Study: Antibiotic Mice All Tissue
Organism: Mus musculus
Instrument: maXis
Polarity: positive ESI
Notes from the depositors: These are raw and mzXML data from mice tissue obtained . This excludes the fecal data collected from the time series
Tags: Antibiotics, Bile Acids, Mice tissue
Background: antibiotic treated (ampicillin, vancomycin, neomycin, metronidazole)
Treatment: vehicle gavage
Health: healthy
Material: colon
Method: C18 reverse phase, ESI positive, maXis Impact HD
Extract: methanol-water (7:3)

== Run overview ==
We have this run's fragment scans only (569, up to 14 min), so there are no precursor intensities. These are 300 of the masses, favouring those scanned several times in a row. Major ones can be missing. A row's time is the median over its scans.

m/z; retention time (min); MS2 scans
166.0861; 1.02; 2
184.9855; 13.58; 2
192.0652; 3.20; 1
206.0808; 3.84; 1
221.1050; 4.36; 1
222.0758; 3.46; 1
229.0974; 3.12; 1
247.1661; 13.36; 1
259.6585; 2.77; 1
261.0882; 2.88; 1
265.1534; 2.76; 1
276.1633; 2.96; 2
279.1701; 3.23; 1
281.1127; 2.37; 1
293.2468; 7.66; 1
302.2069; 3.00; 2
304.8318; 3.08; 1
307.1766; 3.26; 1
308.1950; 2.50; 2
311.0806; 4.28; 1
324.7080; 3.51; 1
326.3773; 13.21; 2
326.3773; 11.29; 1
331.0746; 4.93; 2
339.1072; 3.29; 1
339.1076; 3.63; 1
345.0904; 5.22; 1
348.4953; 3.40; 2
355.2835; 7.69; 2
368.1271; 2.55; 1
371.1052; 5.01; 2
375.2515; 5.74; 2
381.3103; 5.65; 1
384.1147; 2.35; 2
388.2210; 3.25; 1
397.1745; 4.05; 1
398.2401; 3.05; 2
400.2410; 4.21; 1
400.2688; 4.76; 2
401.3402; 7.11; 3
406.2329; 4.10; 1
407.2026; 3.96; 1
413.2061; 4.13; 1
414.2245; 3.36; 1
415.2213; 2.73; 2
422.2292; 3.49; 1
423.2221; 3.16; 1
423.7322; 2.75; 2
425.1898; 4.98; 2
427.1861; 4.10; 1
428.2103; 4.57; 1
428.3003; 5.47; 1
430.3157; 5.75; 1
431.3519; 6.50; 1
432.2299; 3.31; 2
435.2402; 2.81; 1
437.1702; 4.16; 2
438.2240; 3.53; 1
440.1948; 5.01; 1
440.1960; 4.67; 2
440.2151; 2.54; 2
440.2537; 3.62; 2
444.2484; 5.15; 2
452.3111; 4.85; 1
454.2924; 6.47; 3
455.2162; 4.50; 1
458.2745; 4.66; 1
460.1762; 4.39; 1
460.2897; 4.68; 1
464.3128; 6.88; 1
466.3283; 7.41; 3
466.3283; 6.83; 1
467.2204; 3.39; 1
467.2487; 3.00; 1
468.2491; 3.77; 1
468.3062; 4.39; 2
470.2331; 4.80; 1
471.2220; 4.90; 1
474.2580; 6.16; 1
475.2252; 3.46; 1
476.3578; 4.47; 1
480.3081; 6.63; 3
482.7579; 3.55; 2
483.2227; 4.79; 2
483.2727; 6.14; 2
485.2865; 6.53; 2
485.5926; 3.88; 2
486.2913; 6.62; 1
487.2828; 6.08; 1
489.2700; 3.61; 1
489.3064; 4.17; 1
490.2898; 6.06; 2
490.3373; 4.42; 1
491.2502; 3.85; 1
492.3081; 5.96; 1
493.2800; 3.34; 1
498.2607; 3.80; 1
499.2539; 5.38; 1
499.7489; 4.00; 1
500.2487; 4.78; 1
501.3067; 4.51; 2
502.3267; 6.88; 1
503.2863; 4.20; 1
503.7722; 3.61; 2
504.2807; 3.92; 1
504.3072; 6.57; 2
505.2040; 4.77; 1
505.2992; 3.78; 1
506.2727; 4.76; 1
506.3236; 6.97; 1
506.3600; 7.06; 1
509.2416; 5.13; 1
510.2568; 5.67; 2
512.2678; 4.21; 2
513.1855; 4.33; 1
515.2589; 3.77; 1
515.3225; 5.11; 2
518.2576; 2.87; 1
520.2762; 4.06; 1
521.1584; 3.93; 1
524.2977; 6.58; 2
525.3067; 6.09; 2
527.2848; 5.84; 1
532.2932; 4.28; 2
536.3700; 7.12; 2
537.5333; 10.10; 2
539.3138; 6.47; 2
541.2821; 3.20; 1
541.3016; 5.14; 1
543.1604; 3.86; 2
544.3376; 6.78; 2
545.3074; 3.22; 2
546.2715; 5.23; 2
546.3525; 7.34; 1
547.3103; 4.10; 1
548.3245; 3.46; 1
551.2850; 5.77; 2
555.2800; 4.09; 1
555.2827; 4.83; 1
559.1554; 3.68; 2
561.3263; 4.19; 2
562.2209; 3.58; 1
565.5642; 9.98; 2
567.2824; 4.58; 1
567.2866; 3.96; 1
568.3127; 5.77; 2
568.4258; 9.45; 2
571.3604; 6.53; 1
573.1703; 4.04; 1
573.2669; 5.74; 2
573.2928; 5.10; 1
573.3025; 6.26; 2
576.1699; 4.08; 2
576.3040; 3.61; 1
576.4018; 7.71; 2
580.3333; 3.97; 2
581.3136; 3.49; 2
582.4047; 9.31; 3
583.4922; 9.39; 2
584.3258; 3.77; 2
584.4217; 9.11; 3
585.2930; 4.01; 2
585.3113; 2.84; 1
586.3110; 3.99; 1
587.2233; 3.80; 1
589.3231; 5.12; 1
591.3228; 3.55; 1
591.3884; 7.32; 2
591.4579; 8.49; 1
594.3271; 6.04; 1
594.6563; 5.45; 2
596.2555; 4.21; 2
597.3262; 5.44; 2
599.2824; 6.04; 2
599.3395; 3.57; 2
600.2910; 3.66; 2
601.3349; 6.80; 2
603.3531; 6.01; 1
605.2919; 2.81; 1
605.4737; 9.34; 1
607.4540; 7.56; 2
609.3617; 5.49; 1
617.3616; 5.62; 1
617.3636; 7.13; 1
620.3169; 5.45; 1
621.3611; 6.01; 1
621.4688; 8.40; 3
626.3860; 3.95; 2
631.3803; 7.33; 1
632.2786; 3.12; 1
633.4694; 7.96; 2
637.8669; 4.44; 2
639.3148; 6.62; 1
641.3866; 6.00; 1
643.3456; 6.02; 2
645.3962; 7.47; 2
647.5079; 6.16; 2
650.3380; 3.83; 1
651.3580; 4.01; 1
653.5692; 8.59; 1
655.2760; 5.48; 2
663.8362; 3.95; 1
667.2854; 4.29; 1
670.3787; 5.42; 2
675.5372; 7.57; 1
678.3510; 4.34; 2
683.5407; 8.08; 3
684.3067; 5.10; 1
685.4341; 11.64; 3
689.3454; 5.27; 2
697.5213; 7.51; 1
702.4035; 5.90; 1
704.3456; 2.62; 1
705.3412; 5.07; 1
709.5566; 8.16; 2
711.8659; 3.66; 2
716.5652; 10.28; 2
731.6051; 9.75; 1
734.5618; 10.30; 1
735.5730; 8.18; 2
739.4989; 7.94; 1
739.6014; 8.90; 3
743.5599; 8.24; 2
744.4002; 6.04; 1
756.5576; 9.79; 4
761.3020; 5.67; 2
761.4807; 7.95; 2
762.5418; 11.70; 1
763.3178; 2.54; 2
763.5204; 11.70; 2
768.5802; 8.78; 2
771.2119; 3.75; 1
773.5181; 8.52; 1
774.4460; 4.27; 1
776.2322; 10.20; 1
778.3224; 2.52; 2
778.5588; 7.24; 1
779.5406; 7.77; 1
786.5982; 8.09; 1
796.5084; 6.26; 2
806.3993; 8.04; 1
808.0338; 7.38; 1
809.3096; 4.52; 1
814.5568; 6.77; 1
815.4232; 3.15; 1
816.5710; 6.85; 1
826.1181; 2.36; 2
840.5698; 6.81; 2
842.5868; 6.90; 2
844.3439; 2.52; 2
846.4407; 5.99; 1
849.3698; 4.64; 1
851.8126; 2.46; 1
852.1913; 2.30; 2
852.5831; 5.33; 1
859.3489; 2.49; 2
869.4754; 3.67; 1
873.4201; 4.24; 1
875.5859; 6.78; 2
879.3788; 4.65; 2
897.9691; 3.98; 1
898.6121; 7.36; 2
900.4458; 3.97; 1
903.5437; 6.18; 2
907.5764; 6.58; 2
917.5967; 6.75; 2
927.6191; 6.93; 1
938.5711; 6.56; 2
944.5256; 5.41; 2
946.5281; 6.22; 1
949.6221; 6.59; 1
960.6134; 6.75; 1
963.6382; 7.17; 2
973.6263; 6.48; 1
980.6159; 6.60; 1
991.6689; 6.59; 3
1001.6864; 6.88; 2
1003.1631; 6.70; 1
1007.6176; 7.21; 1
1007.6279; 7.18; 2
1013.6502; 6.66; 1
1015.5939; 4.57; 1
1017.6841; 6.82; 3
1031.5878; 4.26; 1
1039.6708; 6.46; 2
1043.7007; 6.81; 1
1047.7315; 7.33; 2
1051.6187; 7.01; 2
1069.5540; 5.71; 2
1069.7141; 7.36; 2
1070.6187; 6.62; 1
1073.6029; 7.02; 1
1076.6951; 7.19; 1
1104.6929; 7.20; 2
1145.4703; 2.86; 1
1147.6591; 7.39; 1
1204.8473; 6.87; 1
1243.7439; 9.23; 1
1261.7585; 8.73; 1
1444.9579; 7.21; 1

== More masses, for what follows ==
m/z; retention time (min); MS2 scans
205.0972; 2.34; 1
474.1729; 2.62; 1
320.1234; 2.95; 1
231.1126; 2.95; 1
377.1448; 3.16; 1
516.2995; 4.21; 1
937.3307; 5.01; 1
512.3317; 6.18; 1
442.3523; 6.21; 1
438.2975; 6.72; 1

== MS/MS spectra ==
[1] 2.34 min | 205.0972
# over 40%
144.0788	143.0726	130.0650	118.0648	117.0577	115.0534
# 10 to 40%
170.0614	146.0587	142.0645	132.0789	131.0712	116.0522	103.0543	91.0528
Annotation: Tryptophan, C11H12N2O2, [M+H]+, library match (level 2). SMILES NC(Cc1c[nH]c2ccccc12)C(=O)O.
Fragment ions:
  103.0543 = C8H7+
  115.0534 = C9H7+ (loss of C2H6N2O2)
  117.0577 = C8H7N+•
  118.0648 = C8H8N+ from *c1c[nH]c2ccccc12
  130.0650 = C9H8N+ indolylmethyl (quinolinium)
  142.0645 = C10H8N+ (loss of CH5NO2)
  143.0726 = C10H9N+•

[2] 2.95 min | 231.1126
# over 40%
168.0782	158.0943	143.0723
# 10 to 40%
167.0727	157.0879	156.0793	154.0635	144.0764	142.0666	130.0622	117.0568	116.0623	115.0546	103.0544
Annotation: Tentatively Tetrahydroharman-3-carboxylic acid, CC1NC(C(=O)O)Cc2c1[nH]c1ccccc21 or a related isomer (C13H14N2O2, [M+H]+). This scan alone may not settle the call.
Chance of each structure for C13H14N2O2 [M+H]+:
  Tetrahydroharman-3-carboxylic acid, CC1NC(C(=O)O)Cc2c1[nH]c1ccccc21 44%
  CC1NCC(C(=O)O)c2c1[nH]c1ccccc21 5%
  CC1NC(=O)C(O)Cc2c1[nH]c1ccccc21 4%
  CC1c2c([nH]c3ccccc23)CNC1C(=O)O 3%
  other 44%
Fragment ions:
  103.0544 = C8H7+
  115.0546 = C9H7+
  116.0623 = C9H8+•
  117.0568 = C8H7N+•
  143.0723 = C10H9N+•
  157.0879 = C11H11N+•
  167.0727 = C12H9N+•

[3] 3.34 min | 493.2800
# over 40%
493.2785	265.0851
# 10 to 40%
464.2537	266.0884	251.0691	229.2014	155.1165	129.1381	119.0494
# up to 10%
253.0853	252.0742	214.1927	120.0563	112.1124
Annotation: Tentatively O=C1C2c3cc(ccc3OC2c2ccc(O)cc2)C2CC(O)=NCCCN1CCCCNCCCN2 or a related isomer (C28H36N4O4, [M+H]+).
Chance of each structure for C28H36N4O4 [M+H]+:
  O=C1C2c3cc(ccc3OC2c2ccc(O)cc2)C2CC(O)=NCCCN1CCCCNCCCN2 35%
  O=C1CC2NCCCNCCCCN(CCCN1)C(=O)C=Cc1ccc(O)c(c1)Oc1ccc2cc1 12%
  O=C1CC2NCCCNCCCCN(CCCN1)C(=O)C1c3c(cccc32)OC1c1ccc(O)cc1 11%
  O=C1CC2NCCCCNCCCN(CCCN1)C(=O)C1c3cc2ccc3OC1c1ccc(O)cc1 6%
  other 36%
Fragment ions:
  112.1124 = C7H14N+
  119.0494 = C8H7O+
  120.0563 = C6H6N3+
  129.1381 = C7H17N2+
  229.2014 = C11H25N4O+
  251.0691 = C16H11O3+
  253.0853 = C16H13O3+
  265.0851 = C17H13O3+
  464.2537 = C27H34N3O4+ (loss of CH3N)
  493.2785 = precursor

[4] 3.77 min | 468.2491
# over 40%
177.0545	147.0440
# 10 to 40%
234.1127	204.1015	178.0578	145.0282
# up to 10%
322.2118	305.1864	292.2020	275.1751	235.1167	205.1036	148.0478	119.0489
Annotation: Tentatively COc1cc(C=CC(=O)NCCCCN(CCCN)C(=O)C=Cc2ccc(O)cc2)ccc1O or a related isomer (C26H33N3O5, [M+H]+).
Chance of each structure for C26H33N3O5 [M+H]+:
  COc1cc(C=CC(=O)NCCCCN(CCCN)C(=O)C=Cc2ccc(O)cc2)ccc1O 12%
  COc1cc(C=CC(=O)NCCCCNCCCNC(=O)C=Cc2ccc(O)cc2)ccc1O 11%
  COc1cc(C=CC(=O)N(CCCCN)CCCNC(=O)C=Cc2ccc(O)cc2)ccc1O 10%
  COc1cc(C=CC(=O)NCCCNCCCCNC(=O)C=Cc2ccc(O)cc2)ccc1O 5%
  other 62%
Fragment ions:
  119.0489 = C8H7O+
  145.0282 = C9H5O2+
  147.0440 = C9H7O2+
  177.0545 = C10H9O3+
  204.1015 = C12H14NO2+
  234.1127 = C13H16NO3+
  275.1751 = C16H23N2O2+
  292.2020 = C16H26N3O2+
  305.1864 = C17H25N2O3+
  322.2118 = C17H28N3O3+

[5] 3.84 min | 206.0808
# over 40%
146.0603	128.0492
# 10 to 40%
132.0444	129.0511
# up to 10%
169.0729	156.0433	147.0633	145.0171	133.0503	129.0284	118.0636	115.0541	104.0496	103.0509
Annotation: Tentatively Methyl oxindole-3-acetate, COC(=O)CC1C(=O)Nc2ccccc21 (C11H11NO3, [M+H]+).
Chance of each structure for C11H11NO3 [M+H]+:
  Methyl oxindole-3-acetate, COC(=O)CC1C(=O)Nc2ccccc21 67%
  2-(4-oxo-2,3-dihydro-1H-quinolin-2-yl)acetic acid, O=C(O)CC1CC(=O)c2ccccc2N1 4%
  other 29%
Fragment ions:
  104.0496 = C7H6N+
  115.0541 = C9H7+ (loss of C2H5NO3)
  128.0492 = C9H6N+ (loss of C2H6O3)
  132.0444 = C8H6NO+ (loss of C3H6O2)
  146.0603 = C9H8NO+ (loss of C2H4O2)
  156.0433 = C10H6NO+

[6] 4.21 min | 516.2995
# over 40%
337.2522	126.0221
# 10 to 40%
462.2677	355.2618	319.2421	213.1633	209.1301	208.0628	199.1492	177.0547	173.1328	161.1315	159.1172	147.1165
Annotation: [M+H]+ of C26H45NO7S. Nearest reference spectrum taurohyocholic acid, CC(CCC(=O)NCCS(=O)(=O)O)C1CCC2C3C(O)C(O)C4CC(O)CCC4(C)C3CCC12C; the fit is partial, so an isomer is as likely.
Fragment ions:
  126.0221 = C2H8NO3S+
  147.1165 = C11H15+
  159.1172 = C12H15+
  161.1315 = C12H17+
  173.1328 = C13H17+
  208.0628 = C7H14NO4S+
  213.1633 = C16H21+
  319.2421 = C24H31+
  337.2522 = C24H33O+
  355.2618 = C24H35O2+
  462.2677 = C26H40NO4S+ (loss of 3 H2O)

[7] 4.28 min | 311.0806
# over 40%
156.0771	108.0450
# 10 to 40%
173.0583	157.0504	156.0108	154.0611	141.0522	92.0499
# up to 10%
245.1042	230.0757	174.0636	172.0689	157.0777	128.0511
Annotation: Formula C12H14N4O4S, ion [M+H]+. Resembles Sulfadimethoxine (COc1cc(NS(=O)(=O)c2ccc(N)cc2)nc(OC)n1) but not peak for peak; possibly an isomer. Alternative with the same formula: Sulfadoxine (COc1ncnc(NS(=O)(=O)c2ccc(N)cc2)c1OC).
Fragment ions:
  92.0499 = C6H6N+
  108.0450 = C6H6NO+
  141.0522 = C5H7N3O2+•
  154.0611 = C6H8N3O2+
  156.0108 = C6H6NO2S+
  156.0771 = C6H10N3O2+
  157.0504 = C8H5N4+
  173.0583 = C9H7N3O+•

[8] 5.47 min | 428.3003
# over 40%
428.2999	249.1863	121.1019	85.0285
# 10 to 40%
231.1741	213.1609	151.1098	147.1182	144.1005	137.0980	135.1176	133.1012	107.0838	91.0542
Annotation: Level 3: CAR 16:2;O2 | C23H41NO6 | [M+H]+.
Fragment ions:
  85.0285 = C4H5O2+
  91.0542 = C7H7+
  121.1019 = C9H13+
  133.1012 = C10H13+
  135.1176 = C10H15+
  231.1741 = C16H23O+
  428.2999 = precursor

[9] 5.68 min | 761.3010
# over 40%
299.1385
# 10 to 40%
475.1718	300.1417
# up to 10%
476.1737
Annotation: Tentatively Bilirubin glucuronide, C=CC1=C(C)C(=Cc2[nH]c(Cc3[nH]c(C=C4NC(=O)C(C)=C4C=C)c(C)c3CCC(=O)O)c(CCC(=O)OC3OC(C(=O)O)C(O)C(O)C3O)c2C)NC1=O or a related isomer (C39H44N4O12, [M+H]+).
Chance of each structure for C39H44N4O12 [M+H]+:
  Bilirubin glucuronide, C=CC1=C(C)C(=Cc2[nH]c(Cc3[nH]c(C=C4NC(=O)C(C)=C4C=C)c(C)c3CCC(=O)O)c(CCC(=O)OC3OC(C(=O)O)C(O)C(O)C3O)c2C)NC1=O 23%
  mono(glucosyluronic acid)bilirubin, C=CC1=C(C)C(=Cc2[nH]c(Cc3[nH]c(C=C4NC(=O)C(C)=C4C=C)c(C)c3CCC(=O)OC3OC(C(=O)O)C(O)C(O)C3O)c(CCC(=O)O)c2C)NC1=O 21%
  C=CC1=C(C)C(=Cc2[nH]c(Cc3[nH]c(C=C4NC(=O)C(C)=C4C=C)c(C)c3CCC(=O)O)c(CCC(=O)OC3C(O)C(O)OC(C(=O)O)C3O)c2C)NC1=O 3%
  C=CC1=C(C)C(=Cc2[nH]c(Cc3[nH]c(C=C4NC(=O)C(C)=C4C=C)c(C)c3CCC(=O)O)c(CCC(=O)OC3C(O)OC(C(=O)O)C(O)C3O)c2C)NC1=O 3%
  other 50%
Fragment ions:
  299.1385 = C17H19N2O3+
  475.1718 = C23H27N2O9+

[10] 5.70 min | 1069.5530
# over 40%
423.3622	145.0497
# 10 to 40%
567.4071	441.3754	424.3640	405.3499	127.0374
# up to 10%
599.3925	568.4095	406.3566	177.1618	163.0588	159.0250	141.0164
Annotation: [M+H]+ of C54H84O21; probably Soyasaponin bg, CC1=C(O)C(=O)CC(OC2CC(C)(C)CC3C4=CCC5C6(C)CCC(OC7OC(C(=O)O)C(O)C(O)C7OC7OC(CO)C(O)C(O)C7OC7OC(C)C(O)C(O)C7O)C(C)(CO)C6CCC5(C)C4(C)CCC23C)O1 or a near isomer. This scan alone may not settle the call.
Fragment ions:
  145.0497 = C6H9O4+
  405.3499 = C30H45+
  423.3622 = C30H47O+
  599.3925 = C36H55O7+

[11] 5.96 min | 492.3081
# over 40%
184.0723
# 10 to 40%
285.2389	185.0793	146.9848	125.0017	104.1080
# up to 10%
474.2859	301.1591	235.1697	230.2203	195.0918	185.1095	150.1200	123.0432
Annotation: Tentatively the lipid LPC 16:2 (C24H46NO7P, [M+H]+).
Fragment ions:
  123.0432 = C7H7O2+
  146.9848 = C4H4O4P+
  184.0723 = C5H15NO4P+
  235.1697 = C15H23O2+

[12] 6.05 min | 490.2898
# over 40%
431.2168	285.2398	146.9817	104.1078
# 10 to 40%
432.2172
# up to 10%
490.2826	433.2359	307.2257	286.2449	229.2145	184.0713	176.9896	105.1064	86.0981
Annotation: Tentatively the lipid LPC 14:0 (C22H46NO7P, [M+Na]+). This scan alone may not settle the call.
Fragment ions:
  146.9817 = C2H5NaO4P+
  307.2257 = C19H31O3+
  431.2168 = C19H37NaO7P+ (loss of C3H9N)

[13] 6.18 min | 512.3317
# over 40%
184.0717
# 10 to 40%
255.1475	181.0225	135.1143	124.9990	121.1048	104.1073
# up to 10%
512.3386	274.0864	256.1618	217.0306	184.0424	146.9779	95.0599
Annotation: Tentatively the lipid LPC 16:0;O (C24H50NO8P, [M+H]+). This scan alone may not settle the call.
Fragment ions:
  104.1073 = C5H14NO+
  124.9990 = C2H6O4P+
  512.3386 = precursor

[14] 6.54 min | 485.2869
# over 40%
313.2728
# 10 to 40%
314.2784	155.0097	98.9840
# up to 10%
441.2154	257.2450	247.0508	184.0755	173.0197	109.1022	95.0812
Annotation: Probably LPG 16:0, C22H45O9P, as [M+H]+. This scan alone may not settle the call.
Fragment ions:
  98.9840 = H4O4P+
  155.0097 = C3H8O5P+
  173.0197 = C3H10O6P+
  313.2728 = C19H37O3+

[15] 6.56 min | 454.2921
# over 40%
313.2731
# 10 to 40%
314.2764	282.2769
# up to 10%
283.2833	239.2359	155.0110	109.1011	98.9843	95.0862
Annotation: lysophosphatidylethanolamine; LPE 16:0; C21H44NO7P; [M+H]+.
Fragment ions:
  95.0862 = C7H11+
  98.9843 = H4O4P+
  155.0110 = C3H8O5P+
  239.2359 = C16H31O+
  313.2731 = C19H37O3+

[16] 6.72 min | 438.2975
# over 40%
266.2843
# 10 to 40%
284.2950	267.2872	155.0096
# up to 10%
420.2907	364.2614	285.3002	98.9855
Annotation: LPE O-16:1, C21H44NO6P, [M+H]+ (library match).
Fragment ions:
  155.0096 = C3H8O5P+
  266.2843 = C18H36N+
  284.2950 = C18H38NO+
  364.2614 = C18H39NO4P+ (loss of C3H6O2)

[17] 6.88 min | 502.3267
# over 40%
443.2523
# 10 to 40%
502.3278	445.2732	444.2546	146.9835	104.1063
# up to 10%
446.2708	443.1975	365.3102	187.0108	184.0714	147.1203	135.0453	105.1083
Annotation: Tentatively the lipid LPC O-16:1 (C24H50NO6P, [M+Na]+). This scan alone may not settle the call.
Fragment ions:
  104.1063 = C5H14NO+
  146.9835 = C4H4O4P+
  443.2523 = C21H41NaO6P+ (loss of C3H9N)
  502.3278 = precursor

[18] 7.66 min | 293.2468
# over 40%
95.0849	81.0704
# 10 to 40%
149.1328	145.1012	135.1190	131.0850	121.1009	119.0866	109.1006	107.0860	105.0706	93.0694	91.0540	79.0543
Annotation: Tentatively the lipid FA 18:3 methyl ester (C19H32O2, [M+H]+).
Fragment ions:
  79.0543 = C6H7+
  81.0704 = C6H9+
  91.0540 = C7H7+
  93.0694 = C7H9+
  95.0849 = C7H11+
  105.0706 = C8H9+
  107.0860 = C8H11+
  109.1006 = C8H13+
  121.1009 = C9H13+
  131.0850 = C10H11+
  145.1012 = C11H13+
  149.1328 = C11H17+

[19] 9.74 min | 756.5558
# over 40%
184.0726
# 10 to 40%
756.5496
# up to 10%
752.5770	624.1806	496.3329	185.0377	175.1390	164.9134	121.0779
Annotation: PC 34:3, C42H78NO8P, [M+H]+; phosphatidylcholine by its class-specific fragments.
Fragment ions:
  184.0726 = C5H15NO4P+
  756.5496 = precursor

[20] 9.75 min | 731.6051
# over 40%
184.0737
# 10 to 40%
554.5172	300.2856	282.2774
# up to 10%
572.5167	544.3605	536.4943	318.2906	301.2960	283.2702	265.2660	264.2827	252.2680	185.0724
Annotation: Fragments are those of a sphingomyelin. Mass fits SM 36:1;O2, C41H83N2O6P, as [M+H]+. Only the total of carbons and double bonds is known.
Fragment ions:
  184.0737 = C5H15NO4P+
  282.2774 = C18H36NO+
  572.5167 = C34H71NO3P+

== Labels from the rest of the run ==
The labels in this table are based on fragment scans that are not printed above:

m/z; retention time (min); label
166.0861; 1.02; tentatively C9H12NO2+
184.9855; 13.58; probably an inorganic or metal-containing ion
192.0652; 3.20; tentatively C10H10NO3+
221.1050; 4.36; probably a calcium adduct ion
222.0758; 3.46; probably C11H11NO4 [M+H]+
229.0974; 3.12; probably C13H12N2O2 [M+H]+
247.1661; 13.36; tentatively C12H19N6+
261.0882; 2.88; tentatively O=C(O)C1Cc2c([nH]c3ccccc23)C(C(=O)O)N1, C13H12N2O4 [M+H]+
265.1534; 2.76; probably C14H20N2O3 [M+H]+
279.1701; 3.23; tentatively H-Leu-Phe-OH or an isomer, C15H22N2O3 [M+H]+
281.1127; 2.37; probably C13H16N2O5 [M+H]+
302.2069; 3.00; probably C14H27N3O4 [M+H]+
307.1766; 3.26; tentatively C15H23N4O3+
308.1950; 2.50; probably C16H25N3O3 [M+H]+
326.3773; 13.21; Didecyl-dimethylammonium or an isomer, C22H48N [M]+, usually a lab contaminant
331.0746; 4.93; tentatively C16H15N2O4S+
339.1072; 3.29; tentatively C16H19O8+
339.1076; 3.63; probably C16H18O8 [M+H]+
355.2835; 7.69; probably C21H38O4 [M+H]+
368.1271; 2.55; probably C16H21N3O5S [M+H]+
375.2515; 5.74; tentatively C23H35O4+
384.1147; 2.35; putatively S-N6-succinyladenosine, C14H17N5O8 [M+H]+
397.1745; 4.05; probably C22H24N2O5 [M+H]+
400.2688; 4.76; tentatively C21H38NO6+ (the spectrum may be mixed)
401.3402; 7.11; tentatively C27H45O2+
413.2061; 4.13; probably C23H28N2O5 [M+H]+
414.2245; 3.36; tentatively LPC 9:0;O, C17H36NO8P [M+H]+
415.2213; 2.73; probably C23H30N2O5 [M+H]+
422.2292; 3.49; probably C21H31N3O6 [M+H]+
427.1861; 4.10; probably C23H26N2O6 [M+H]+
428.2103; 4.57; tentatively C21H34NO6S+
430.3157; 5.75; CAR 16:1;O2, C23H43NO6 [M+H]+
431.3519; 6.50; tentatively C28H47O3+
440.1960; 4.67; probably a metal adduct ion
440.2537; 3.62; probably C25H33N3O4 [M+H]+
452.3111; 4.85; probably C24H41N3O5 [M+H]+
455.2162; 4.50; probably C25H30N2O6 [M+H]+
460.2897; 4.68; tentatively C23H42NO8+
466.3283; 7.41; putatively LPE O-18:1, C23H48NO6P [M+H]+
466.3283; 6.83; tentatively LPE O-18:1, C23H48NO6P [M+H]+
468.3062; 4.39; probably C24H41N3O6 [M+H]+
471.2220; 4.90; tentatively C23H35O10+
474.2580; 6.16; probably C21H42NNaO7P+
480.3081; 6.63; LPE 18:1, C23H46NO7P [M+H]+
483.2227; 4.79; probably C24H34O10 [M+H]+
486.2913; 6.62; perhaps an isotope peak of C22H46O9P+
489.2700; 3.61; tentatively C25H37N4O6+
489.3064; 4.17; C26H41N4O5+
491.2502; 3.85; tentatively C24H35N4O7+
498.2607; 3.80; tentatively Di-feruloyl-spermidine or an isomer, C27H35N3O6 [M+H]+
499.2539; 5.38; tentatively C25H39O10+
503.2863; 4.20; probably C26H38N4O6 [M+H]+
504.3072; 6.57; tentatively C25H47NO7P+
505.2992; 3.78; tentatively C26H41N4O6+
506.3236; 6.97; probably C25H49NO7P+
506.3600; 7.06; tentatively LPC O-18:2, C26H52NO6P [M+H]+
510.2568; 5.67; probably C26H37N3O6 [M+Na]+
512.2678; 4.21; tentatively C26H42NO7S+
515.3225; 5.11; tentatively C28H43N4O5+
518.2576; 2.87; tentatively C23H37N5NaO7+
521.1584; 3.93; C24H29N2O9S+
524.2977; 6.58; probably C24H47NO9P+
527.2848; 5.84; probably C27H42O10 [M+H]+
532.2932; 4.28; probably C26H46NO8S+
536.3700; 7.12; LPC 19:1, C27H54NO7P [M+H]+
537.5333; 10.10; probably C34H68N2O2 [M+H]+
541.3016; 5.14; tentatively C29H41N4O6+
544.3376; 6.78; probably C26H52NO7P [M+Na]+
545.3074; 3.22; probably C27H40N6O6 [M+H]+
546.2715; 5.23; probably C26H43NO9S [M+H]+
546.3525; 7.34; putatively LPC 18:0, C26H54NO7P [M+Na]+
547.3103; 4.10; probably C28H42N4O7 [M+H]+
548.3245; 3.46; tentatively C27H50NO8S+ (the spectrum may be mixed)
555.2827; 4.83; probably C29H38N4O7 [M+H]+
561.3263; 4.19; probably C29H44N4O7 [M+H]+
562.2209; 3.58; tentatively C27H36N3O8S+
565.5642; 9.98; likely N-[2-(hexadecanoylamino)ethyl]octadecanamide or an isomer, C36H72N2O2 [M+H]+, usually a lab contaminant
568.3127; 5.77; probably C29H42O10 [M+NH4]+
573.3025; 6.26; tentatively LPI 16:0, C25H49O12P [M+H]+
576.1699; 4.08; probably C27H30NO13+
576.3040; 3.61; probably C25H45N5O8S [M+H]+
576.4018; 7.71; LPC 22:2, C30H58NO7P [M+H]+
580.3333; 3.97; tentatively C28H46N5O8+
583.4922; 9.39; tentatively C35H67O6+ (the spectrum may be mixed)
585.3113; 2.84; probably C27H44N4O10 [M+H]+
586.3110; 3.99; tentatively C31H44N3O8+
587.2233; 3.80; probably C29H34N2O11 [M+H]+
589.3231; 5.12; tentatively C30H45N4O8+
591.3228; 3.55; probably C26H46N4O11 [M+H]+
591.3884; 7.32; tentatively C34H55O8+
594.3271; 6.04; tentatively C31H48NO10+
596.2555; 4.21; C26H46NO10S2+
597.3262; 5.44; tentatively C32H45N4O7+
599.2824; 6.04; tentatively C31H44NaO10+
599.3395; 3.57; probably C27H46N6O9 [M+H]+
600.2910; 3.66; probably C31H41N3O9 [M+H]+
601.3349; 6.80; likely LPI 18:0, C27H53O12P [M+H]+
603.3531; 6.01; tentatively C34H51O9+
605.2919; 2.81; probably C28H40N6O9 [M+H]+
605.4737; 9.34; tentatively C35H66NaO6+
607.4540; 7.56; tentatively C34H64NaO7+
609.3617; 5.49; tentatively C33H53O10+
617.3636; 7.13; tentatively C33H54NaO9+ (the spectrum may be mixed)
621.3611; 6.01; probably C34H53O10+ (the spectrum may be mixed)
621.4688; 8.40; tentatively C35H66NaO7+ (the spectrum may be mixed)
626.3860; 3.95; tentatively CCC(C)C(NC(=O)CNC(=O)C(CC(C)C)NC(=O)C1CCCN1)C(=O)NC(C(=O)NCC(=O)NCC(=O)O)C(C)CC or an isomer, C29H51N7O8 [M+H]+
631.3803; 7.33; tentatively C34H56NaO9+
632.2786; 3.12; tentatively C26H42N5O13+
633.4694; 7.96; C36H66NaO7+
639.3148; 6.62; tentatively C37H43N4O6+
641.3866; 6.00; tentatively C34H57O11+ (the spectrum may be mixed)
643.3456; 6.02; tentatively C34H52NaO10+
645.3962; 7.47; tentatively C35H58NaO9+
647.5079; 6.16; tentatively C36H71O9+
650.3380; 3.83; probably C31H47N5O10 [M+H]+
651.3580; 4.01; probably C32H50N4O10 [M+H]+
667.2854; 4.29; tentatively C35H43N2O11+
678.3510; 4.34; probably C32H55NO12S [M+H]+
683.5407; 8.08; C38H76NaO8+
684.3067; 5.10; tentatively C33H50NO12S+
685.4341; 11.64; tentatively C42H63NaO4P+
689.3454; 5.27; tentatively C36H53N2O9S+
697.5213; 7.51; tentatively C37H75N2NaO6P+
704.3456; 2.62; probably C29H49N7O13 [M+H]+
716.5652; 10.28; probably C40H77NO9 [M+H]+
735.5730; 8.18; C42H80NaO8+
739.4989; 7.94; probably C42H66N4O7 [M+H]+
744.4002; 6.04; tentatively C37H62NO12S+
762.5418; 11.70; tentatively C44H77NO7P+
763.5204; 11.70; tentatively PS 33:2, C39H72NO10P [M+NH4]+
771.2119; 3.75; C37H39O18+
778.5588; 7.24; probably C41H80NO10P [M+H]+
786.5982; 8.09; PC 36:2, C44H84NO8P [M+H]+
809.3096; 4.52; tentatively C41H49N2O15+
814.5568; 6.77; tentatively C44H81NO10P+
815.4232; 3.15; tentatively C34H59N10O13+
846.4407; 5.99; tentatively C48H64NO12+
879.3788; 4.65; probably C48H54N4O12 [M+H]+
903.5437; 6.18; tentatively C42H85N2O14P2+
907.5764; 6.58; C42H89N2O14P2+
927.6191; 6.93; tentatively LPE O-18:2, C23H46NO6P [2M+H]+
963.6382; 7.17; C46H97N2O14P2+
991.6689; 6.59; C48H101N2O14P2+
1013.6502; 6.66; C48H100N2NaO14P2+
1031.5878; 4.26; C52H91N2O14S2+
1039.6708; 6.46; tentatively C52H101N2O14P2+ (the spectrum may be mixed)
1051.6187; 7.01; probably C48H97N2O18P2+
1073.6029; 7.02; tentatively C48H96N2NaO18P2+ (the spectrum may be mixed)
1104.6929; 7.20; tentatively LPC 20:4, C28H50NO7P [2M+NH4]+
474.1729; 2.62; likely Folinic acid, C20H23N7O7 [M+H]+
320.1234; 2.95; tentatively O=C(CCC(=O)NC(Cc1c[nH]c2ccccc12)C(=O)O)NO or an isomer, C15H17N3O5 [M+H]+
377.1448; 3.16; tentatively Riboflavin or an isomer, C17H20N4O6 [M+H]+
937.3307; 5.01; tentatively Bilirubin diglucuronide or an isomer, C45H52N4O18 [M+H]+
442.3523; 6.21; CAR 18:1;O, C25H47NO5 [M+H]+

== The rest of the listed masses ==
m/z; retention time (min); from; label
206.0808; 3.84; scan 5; tentatively Methyl oxindole-3-acetate, C11H11NO3 [M+H]+
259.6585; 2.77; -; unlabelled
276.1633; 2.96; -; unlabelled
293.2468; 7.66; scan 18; tentatively FA 18:3 methyl ester, C19H32O2 [M+H]+
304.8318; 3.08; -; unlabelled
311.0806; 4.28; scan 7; tentatively Sulfadimethoxine or an isomer, C12H14N4O4S [M+H]+, often an added standard
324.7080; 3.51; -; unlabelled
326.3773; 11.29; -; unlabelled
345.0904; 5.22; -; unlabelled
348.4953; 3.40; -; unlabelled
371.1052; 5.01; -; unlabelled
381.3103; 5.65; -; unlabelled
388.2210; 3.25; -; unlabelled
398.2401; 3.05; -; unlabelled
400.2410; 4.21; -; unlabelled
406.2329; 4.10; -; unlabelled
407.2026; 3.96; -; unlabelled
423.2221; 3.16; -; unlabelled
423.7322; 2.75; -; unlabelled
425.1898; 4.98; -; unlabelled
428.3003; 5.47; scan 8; CAR 16:2;O2, C23H41NO6 [M+H]+
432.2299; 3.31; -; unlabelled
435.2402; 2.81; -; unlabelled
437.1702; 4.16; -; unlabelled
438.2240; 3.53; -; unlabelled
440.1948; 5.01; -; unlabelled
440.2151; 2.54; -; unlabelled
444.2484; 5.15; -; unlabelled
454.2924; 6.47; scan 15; LPE 16:0, C21H44NO7P [M+H]+
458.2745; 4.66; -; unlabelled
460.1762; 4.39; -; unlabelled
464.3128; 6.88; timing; probably [M+H]+ of the molecule that gives 927.6191 (tentatively LPE O-18:2)
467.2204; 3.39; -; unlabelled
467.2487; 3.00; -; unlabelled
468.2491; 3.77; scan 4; tentatively COc1cc(C=CC(=O)NCCCCN(CCCN)C(=O)C=Cc2ccc(O)cc2)ccc1O or an isomer, C26H33N3O5 [M+H]+
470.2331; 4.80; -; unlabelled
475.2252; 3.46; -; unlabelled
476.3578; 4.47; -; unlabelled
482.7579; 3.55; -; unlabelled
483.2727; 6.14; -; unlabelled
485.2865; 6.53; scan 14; likely LPG 16:0, C22H45O9P [M+H]+
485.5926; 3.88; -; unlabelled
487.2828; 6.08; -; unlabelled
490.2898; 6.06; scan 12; tentatively LPC 14:0, C22H46NO7P [M+Na]+
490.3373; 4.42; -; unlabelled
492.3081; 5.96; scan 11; tentatively LPC 16:2, C24H46NO7P [M+H]+
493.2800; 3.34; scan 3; tentatively O=C1C2c3cc(ccc3OC2c2ccc(O)cc2)C2CC(O)=NCCCN1CCCCNCCCN2 or an isomer, C28H36N4O4 [M+H]+
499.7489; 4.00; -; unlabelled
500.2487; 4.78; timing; probably [M+NH4]+ of the molecule that gives 483.2227 (C24H34O10)
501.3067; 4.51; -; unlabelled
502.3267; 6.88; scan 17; tentatively LPC O-16:1, C24H50NO6P [M+Na]+
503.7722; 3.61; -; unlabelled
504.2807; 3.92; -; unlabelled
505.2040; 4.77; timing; probably [M+Na]+ of the molecule that gives 483.2227 (C24H34O10)
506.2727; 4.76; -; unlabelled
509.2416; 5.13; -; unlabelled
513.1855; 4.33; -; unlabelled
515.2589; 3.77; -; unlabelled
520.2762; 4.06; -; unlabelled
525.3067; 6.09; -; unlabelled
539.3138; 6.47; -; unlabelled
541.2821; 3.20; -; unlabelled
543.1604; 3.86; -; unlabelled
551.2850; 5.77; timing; probably [M+H]+ of the molecule that gives 568.3127 (C29H42O10)
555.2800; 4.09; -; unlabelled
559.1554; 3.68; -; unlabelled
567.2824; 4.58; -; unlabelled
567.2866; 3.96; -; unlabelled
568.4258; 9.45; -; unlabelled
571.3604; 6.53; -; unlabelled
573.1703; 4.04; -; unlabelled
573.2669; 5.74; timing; probably [M+Na]+ of the molecule that gives 568.3127 (C29H42O10)
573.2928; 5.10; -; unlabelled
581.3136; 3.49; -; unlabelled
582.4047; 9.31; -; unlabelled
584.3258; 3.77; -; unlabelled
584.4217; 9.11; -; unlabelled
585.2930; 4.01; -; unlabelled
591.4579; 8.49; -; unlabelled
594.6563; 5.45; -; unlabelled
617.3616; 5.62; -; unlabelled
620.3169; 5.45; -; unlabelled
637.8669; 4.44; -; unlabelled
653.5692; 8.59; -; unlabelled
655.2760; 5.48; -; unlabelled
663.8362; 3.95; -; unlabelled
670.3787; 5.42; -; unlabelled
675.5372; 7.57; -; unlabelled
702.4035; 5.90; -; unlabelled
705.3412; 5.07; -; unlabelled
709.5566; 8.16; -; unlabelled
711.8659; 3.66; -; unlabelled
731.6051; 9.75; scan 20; SM 36:1;O2, C41H83N2O6P [M+H]+
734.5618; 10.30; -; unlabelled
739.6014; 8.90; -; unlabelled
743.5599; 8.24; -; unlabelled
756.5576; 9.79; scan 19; PC 34:3, C42H78NO8P [M+H]+
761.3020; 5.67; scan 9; tentatively Bilirubin glucuronide or an isomer, C39H44N4O12 [M+H]+
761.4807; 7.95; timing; probably [M+Na]+ of the molecule that gives 739.4989 (C42H66N4O7)
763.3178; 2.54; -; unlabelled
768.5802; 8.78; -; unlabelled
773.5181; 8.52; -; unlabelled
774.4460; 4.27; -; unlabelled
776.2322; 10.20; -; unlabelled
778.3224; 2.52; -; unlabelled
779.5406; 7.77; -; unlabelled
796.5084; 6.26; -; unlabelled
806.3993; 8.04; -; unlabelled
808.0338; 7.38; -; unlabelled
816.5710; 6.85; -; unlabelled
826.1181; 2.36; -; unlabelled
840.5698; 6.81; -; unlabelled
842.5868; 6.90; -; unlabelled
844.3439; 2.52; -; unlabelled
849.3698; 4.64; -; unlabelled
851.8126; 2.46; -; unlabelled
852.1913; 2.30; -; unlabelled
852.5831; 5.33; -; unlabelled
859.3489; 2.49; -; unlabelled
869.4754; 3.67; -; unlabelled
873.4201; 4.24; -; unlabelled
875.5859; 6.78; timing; probably [2M+H]+ of the molecule that gives 438.2975 (putatively LPE O-16:1)
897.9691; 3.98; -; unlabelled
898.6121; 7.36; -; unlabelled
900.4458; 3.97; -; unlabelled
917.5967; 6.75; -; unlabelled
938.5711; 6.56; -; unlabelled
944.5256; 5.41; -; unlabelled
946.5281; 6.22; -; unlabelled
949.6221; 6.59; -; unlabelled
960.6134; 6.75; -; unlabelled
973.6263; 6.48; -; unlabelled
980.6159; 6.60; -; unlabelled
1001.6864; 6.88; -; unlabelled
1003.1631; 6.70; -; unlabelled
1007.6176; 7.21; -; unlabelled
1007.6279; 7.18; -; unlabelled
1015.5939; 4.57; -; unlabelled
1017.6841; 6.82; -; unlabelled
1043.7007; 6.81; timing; probably [2M+H]+ of the molecule that gives 544.3376 (C26H52NO7P)
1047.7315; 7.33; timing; probably [2M+H]+ of the molecule that gives 546.3525 (putatively LPC 18:0)
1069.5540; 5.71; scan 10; likely Soyasaponin bg or an isomer, C54H84O21 [M+H]+
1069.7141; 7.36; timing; probably [2M+Na]+ of the molecule that gives 546.3525 (putatively LPC 18:0)
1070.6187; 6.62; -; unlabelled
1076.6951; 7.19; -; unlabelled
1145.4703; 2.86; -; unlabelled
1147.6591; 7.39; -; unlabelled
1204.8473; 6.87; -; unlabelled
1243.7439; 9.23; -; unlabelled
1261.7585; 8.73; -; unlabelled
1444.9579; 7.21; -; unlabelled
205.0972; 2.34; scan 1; putatively Tryptophan, C11H12N2O2 [M+H]+
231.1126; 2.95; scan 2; tentatively Tetrahydroharman-3-carboxylic acid or an isomer, C13H14N2O2 [M+H]+
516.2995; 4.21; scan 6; tentatively taurohyocholic acid or an isomer, C26H45NO7S [M+H]+
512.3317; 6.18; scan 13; tentatively LPC 16:0;O, C24H50NO8P [M+H]+
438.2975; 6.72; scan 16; putatively LPE O-16:1, C21H44NO6P [M+H]+

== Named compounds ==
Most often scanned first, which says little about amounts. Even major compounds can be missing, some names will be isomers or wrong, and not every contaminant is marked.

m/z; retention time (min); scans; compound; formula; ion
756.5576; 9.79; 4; PC 34:3; C42H78NO8P; [M+H]+
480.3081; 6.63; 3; LPE 18:1; C23H46NO7P; [M+H]+
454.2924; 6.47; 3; LPE 16:0; C21H44NO7P; [M+H]+
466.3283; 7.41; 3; putatively LPE O-18:1; C23H48NO6P; [M+H]+
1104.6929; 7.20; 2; tentatively LPC 20:4; C28H50NO7P; [2M+NH4]+
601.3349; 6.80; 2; likely LPI 18:0; C27H53O12P; [M+H]+
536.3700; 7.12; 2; LPC 19:1; C27H54NO7P; [M+H]+
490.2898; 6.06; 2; tentatively LPC 14:0; C22H46NO7P; [M+Na]+
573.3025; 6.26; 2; tentatively LPI 16:0; C25H49O12P; [M+H]+
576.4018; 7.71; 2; LPC 22:2; C30H58NO7P; [M+H]+
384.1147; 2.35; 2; putatively S-N6-succinyladenosine; C14H17N5O8; [M+H]+
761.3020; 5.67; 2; tentatively Bilirubin glucuronide or an isomer; C39H44N4O12; [M+H]+
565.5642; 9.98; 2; likely N-[2-(hexadecanoylamino)ethyl]octadecanamide or an isomer, usually a lab contaminant; C36H72N2O2; [M+H]+
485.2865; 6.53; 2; likely LPG 16:0; C22H45O9P; [M+H]+
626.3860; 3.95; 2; tentatively CCC(C)C(NC(=O)CNC(=O)C(CC(C)C)NC(=O)C1CCCN1)C(=O)NC(C(=O)NCC(=O)NCC(=O)O)C(C)CC or an isomer; C29H51N7O8; [M+H]+
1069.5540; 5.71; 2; likely Soyasaponin bg or an isomer; C54H84O21; [M+H]+
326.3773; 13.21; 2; Didecyl-dimethylammonium or an isomer, usually a lab contaminant; C22H48N; [M]+
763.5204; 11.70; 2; tentatively PS 33:2; C39H72NO10P; [M+NH4]+
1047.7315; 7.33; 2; putatively LPC 18:0; C26H54NO7P; probably [2M+H]+
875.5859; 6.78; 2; putatively LPE O-16:1; C21H44NO6P; probably [2M+H]+
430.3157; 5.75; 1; CAR 16:1;O2; C23H43NO6; [M+H]+
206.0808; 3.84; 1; tentatively Methyl oxindole-3-acetate; C11H11NO3; [M+H]+
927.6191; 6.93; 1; tentatively LPE O-18:2; C23H46NO6P; [2M+H]+
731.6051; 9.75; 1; SM 36:1;O2; C41H83N2O6P; [M+H]+
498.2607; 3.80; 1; tentatively Di-feruloyl-spermidine or an isomer; C27H35N3O6; [M+H]+
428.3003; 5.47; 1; CAR 16:2;O2; C23H41NO6; [M+H]+
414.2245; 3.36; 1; tentatively LPC 9:0;O; C17H36NO8P; [M+H]+
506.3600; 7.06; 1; tentatively LPC O-18:2; C26H52NO6P; [M+H]+
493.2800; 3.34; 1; tentatively O=C1C2c3cc(ccc3OC2c2ccc(O)cc2)C2CC(O)=NCCCN1CCCCNCCCN2 or an isomer; C28H36N4O4; [M+H]+
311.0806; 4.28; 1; tentatively Sulfadimethoxine or an isomer, often an added standard; C12H14N4O4S; [M+H]+
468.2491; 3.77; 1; tentatively COc1cc(C=CC(=O)NCCCCN(CCCN)C(=O)C=Cc2ccc(O)cc2)ccc1O or an isomer; C26H33N3O5; [M+H]+
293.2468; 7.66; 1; tentatively FA 18:3 methyl ester; C19H32O2; [M+H]+
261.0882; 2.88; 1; tentatively O=C(O)C1Cc2c([nH]c3ccccc23)C(C(=O)O)N1; C13H12N2O4; [M+H]+
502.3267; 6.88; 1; tentatively LPC O-16:1; C24H50NO6P; [M+Na]+
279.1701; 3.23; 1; tentatively H-Leu-Phe-OH or an isomer; C15H22N2O3; [M+H]+
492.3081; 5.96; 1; tentatively LPC 16:2; C24H46NO7P; [M+H]+
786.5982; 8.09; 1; PC 36:2; C44H84NO8P; [M+H]+
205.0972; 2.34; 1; putatively Tryptophan; C11H12N2O2; [M+H]+
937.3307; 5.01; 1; tentatively Bilirubin diglucuronide or an isomer; C45H52N4O18; [M+H]+
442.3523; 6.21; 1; CAR 18:1;O; C25H47NO5; [M+H]+
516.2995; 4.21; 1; tentatively taurohyocholic acid or an isomer; C26H45NO7S; [M+H]+
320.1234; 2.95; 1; tentatively O=C(CCC(=O)NC(Cc1c[nH]c2ccccc12)C(=O)O)NO or an isomer; C15H17N3O5; [M+H]+
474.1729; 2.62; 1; likely Folinic acid; C20H23N7O7; [M+H]+
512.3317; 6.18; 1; tentatively LPC 16:0;O; C24H50NO8P; [M+H]+
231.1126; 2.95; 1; tentatively Tetrahydroharman-3-carboxylic acid or an isomer; C13H14N2O2; [M+H]+
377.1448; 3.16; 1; tentatively Riboflavin or an isomer; C17H20N4O6; [M+H]+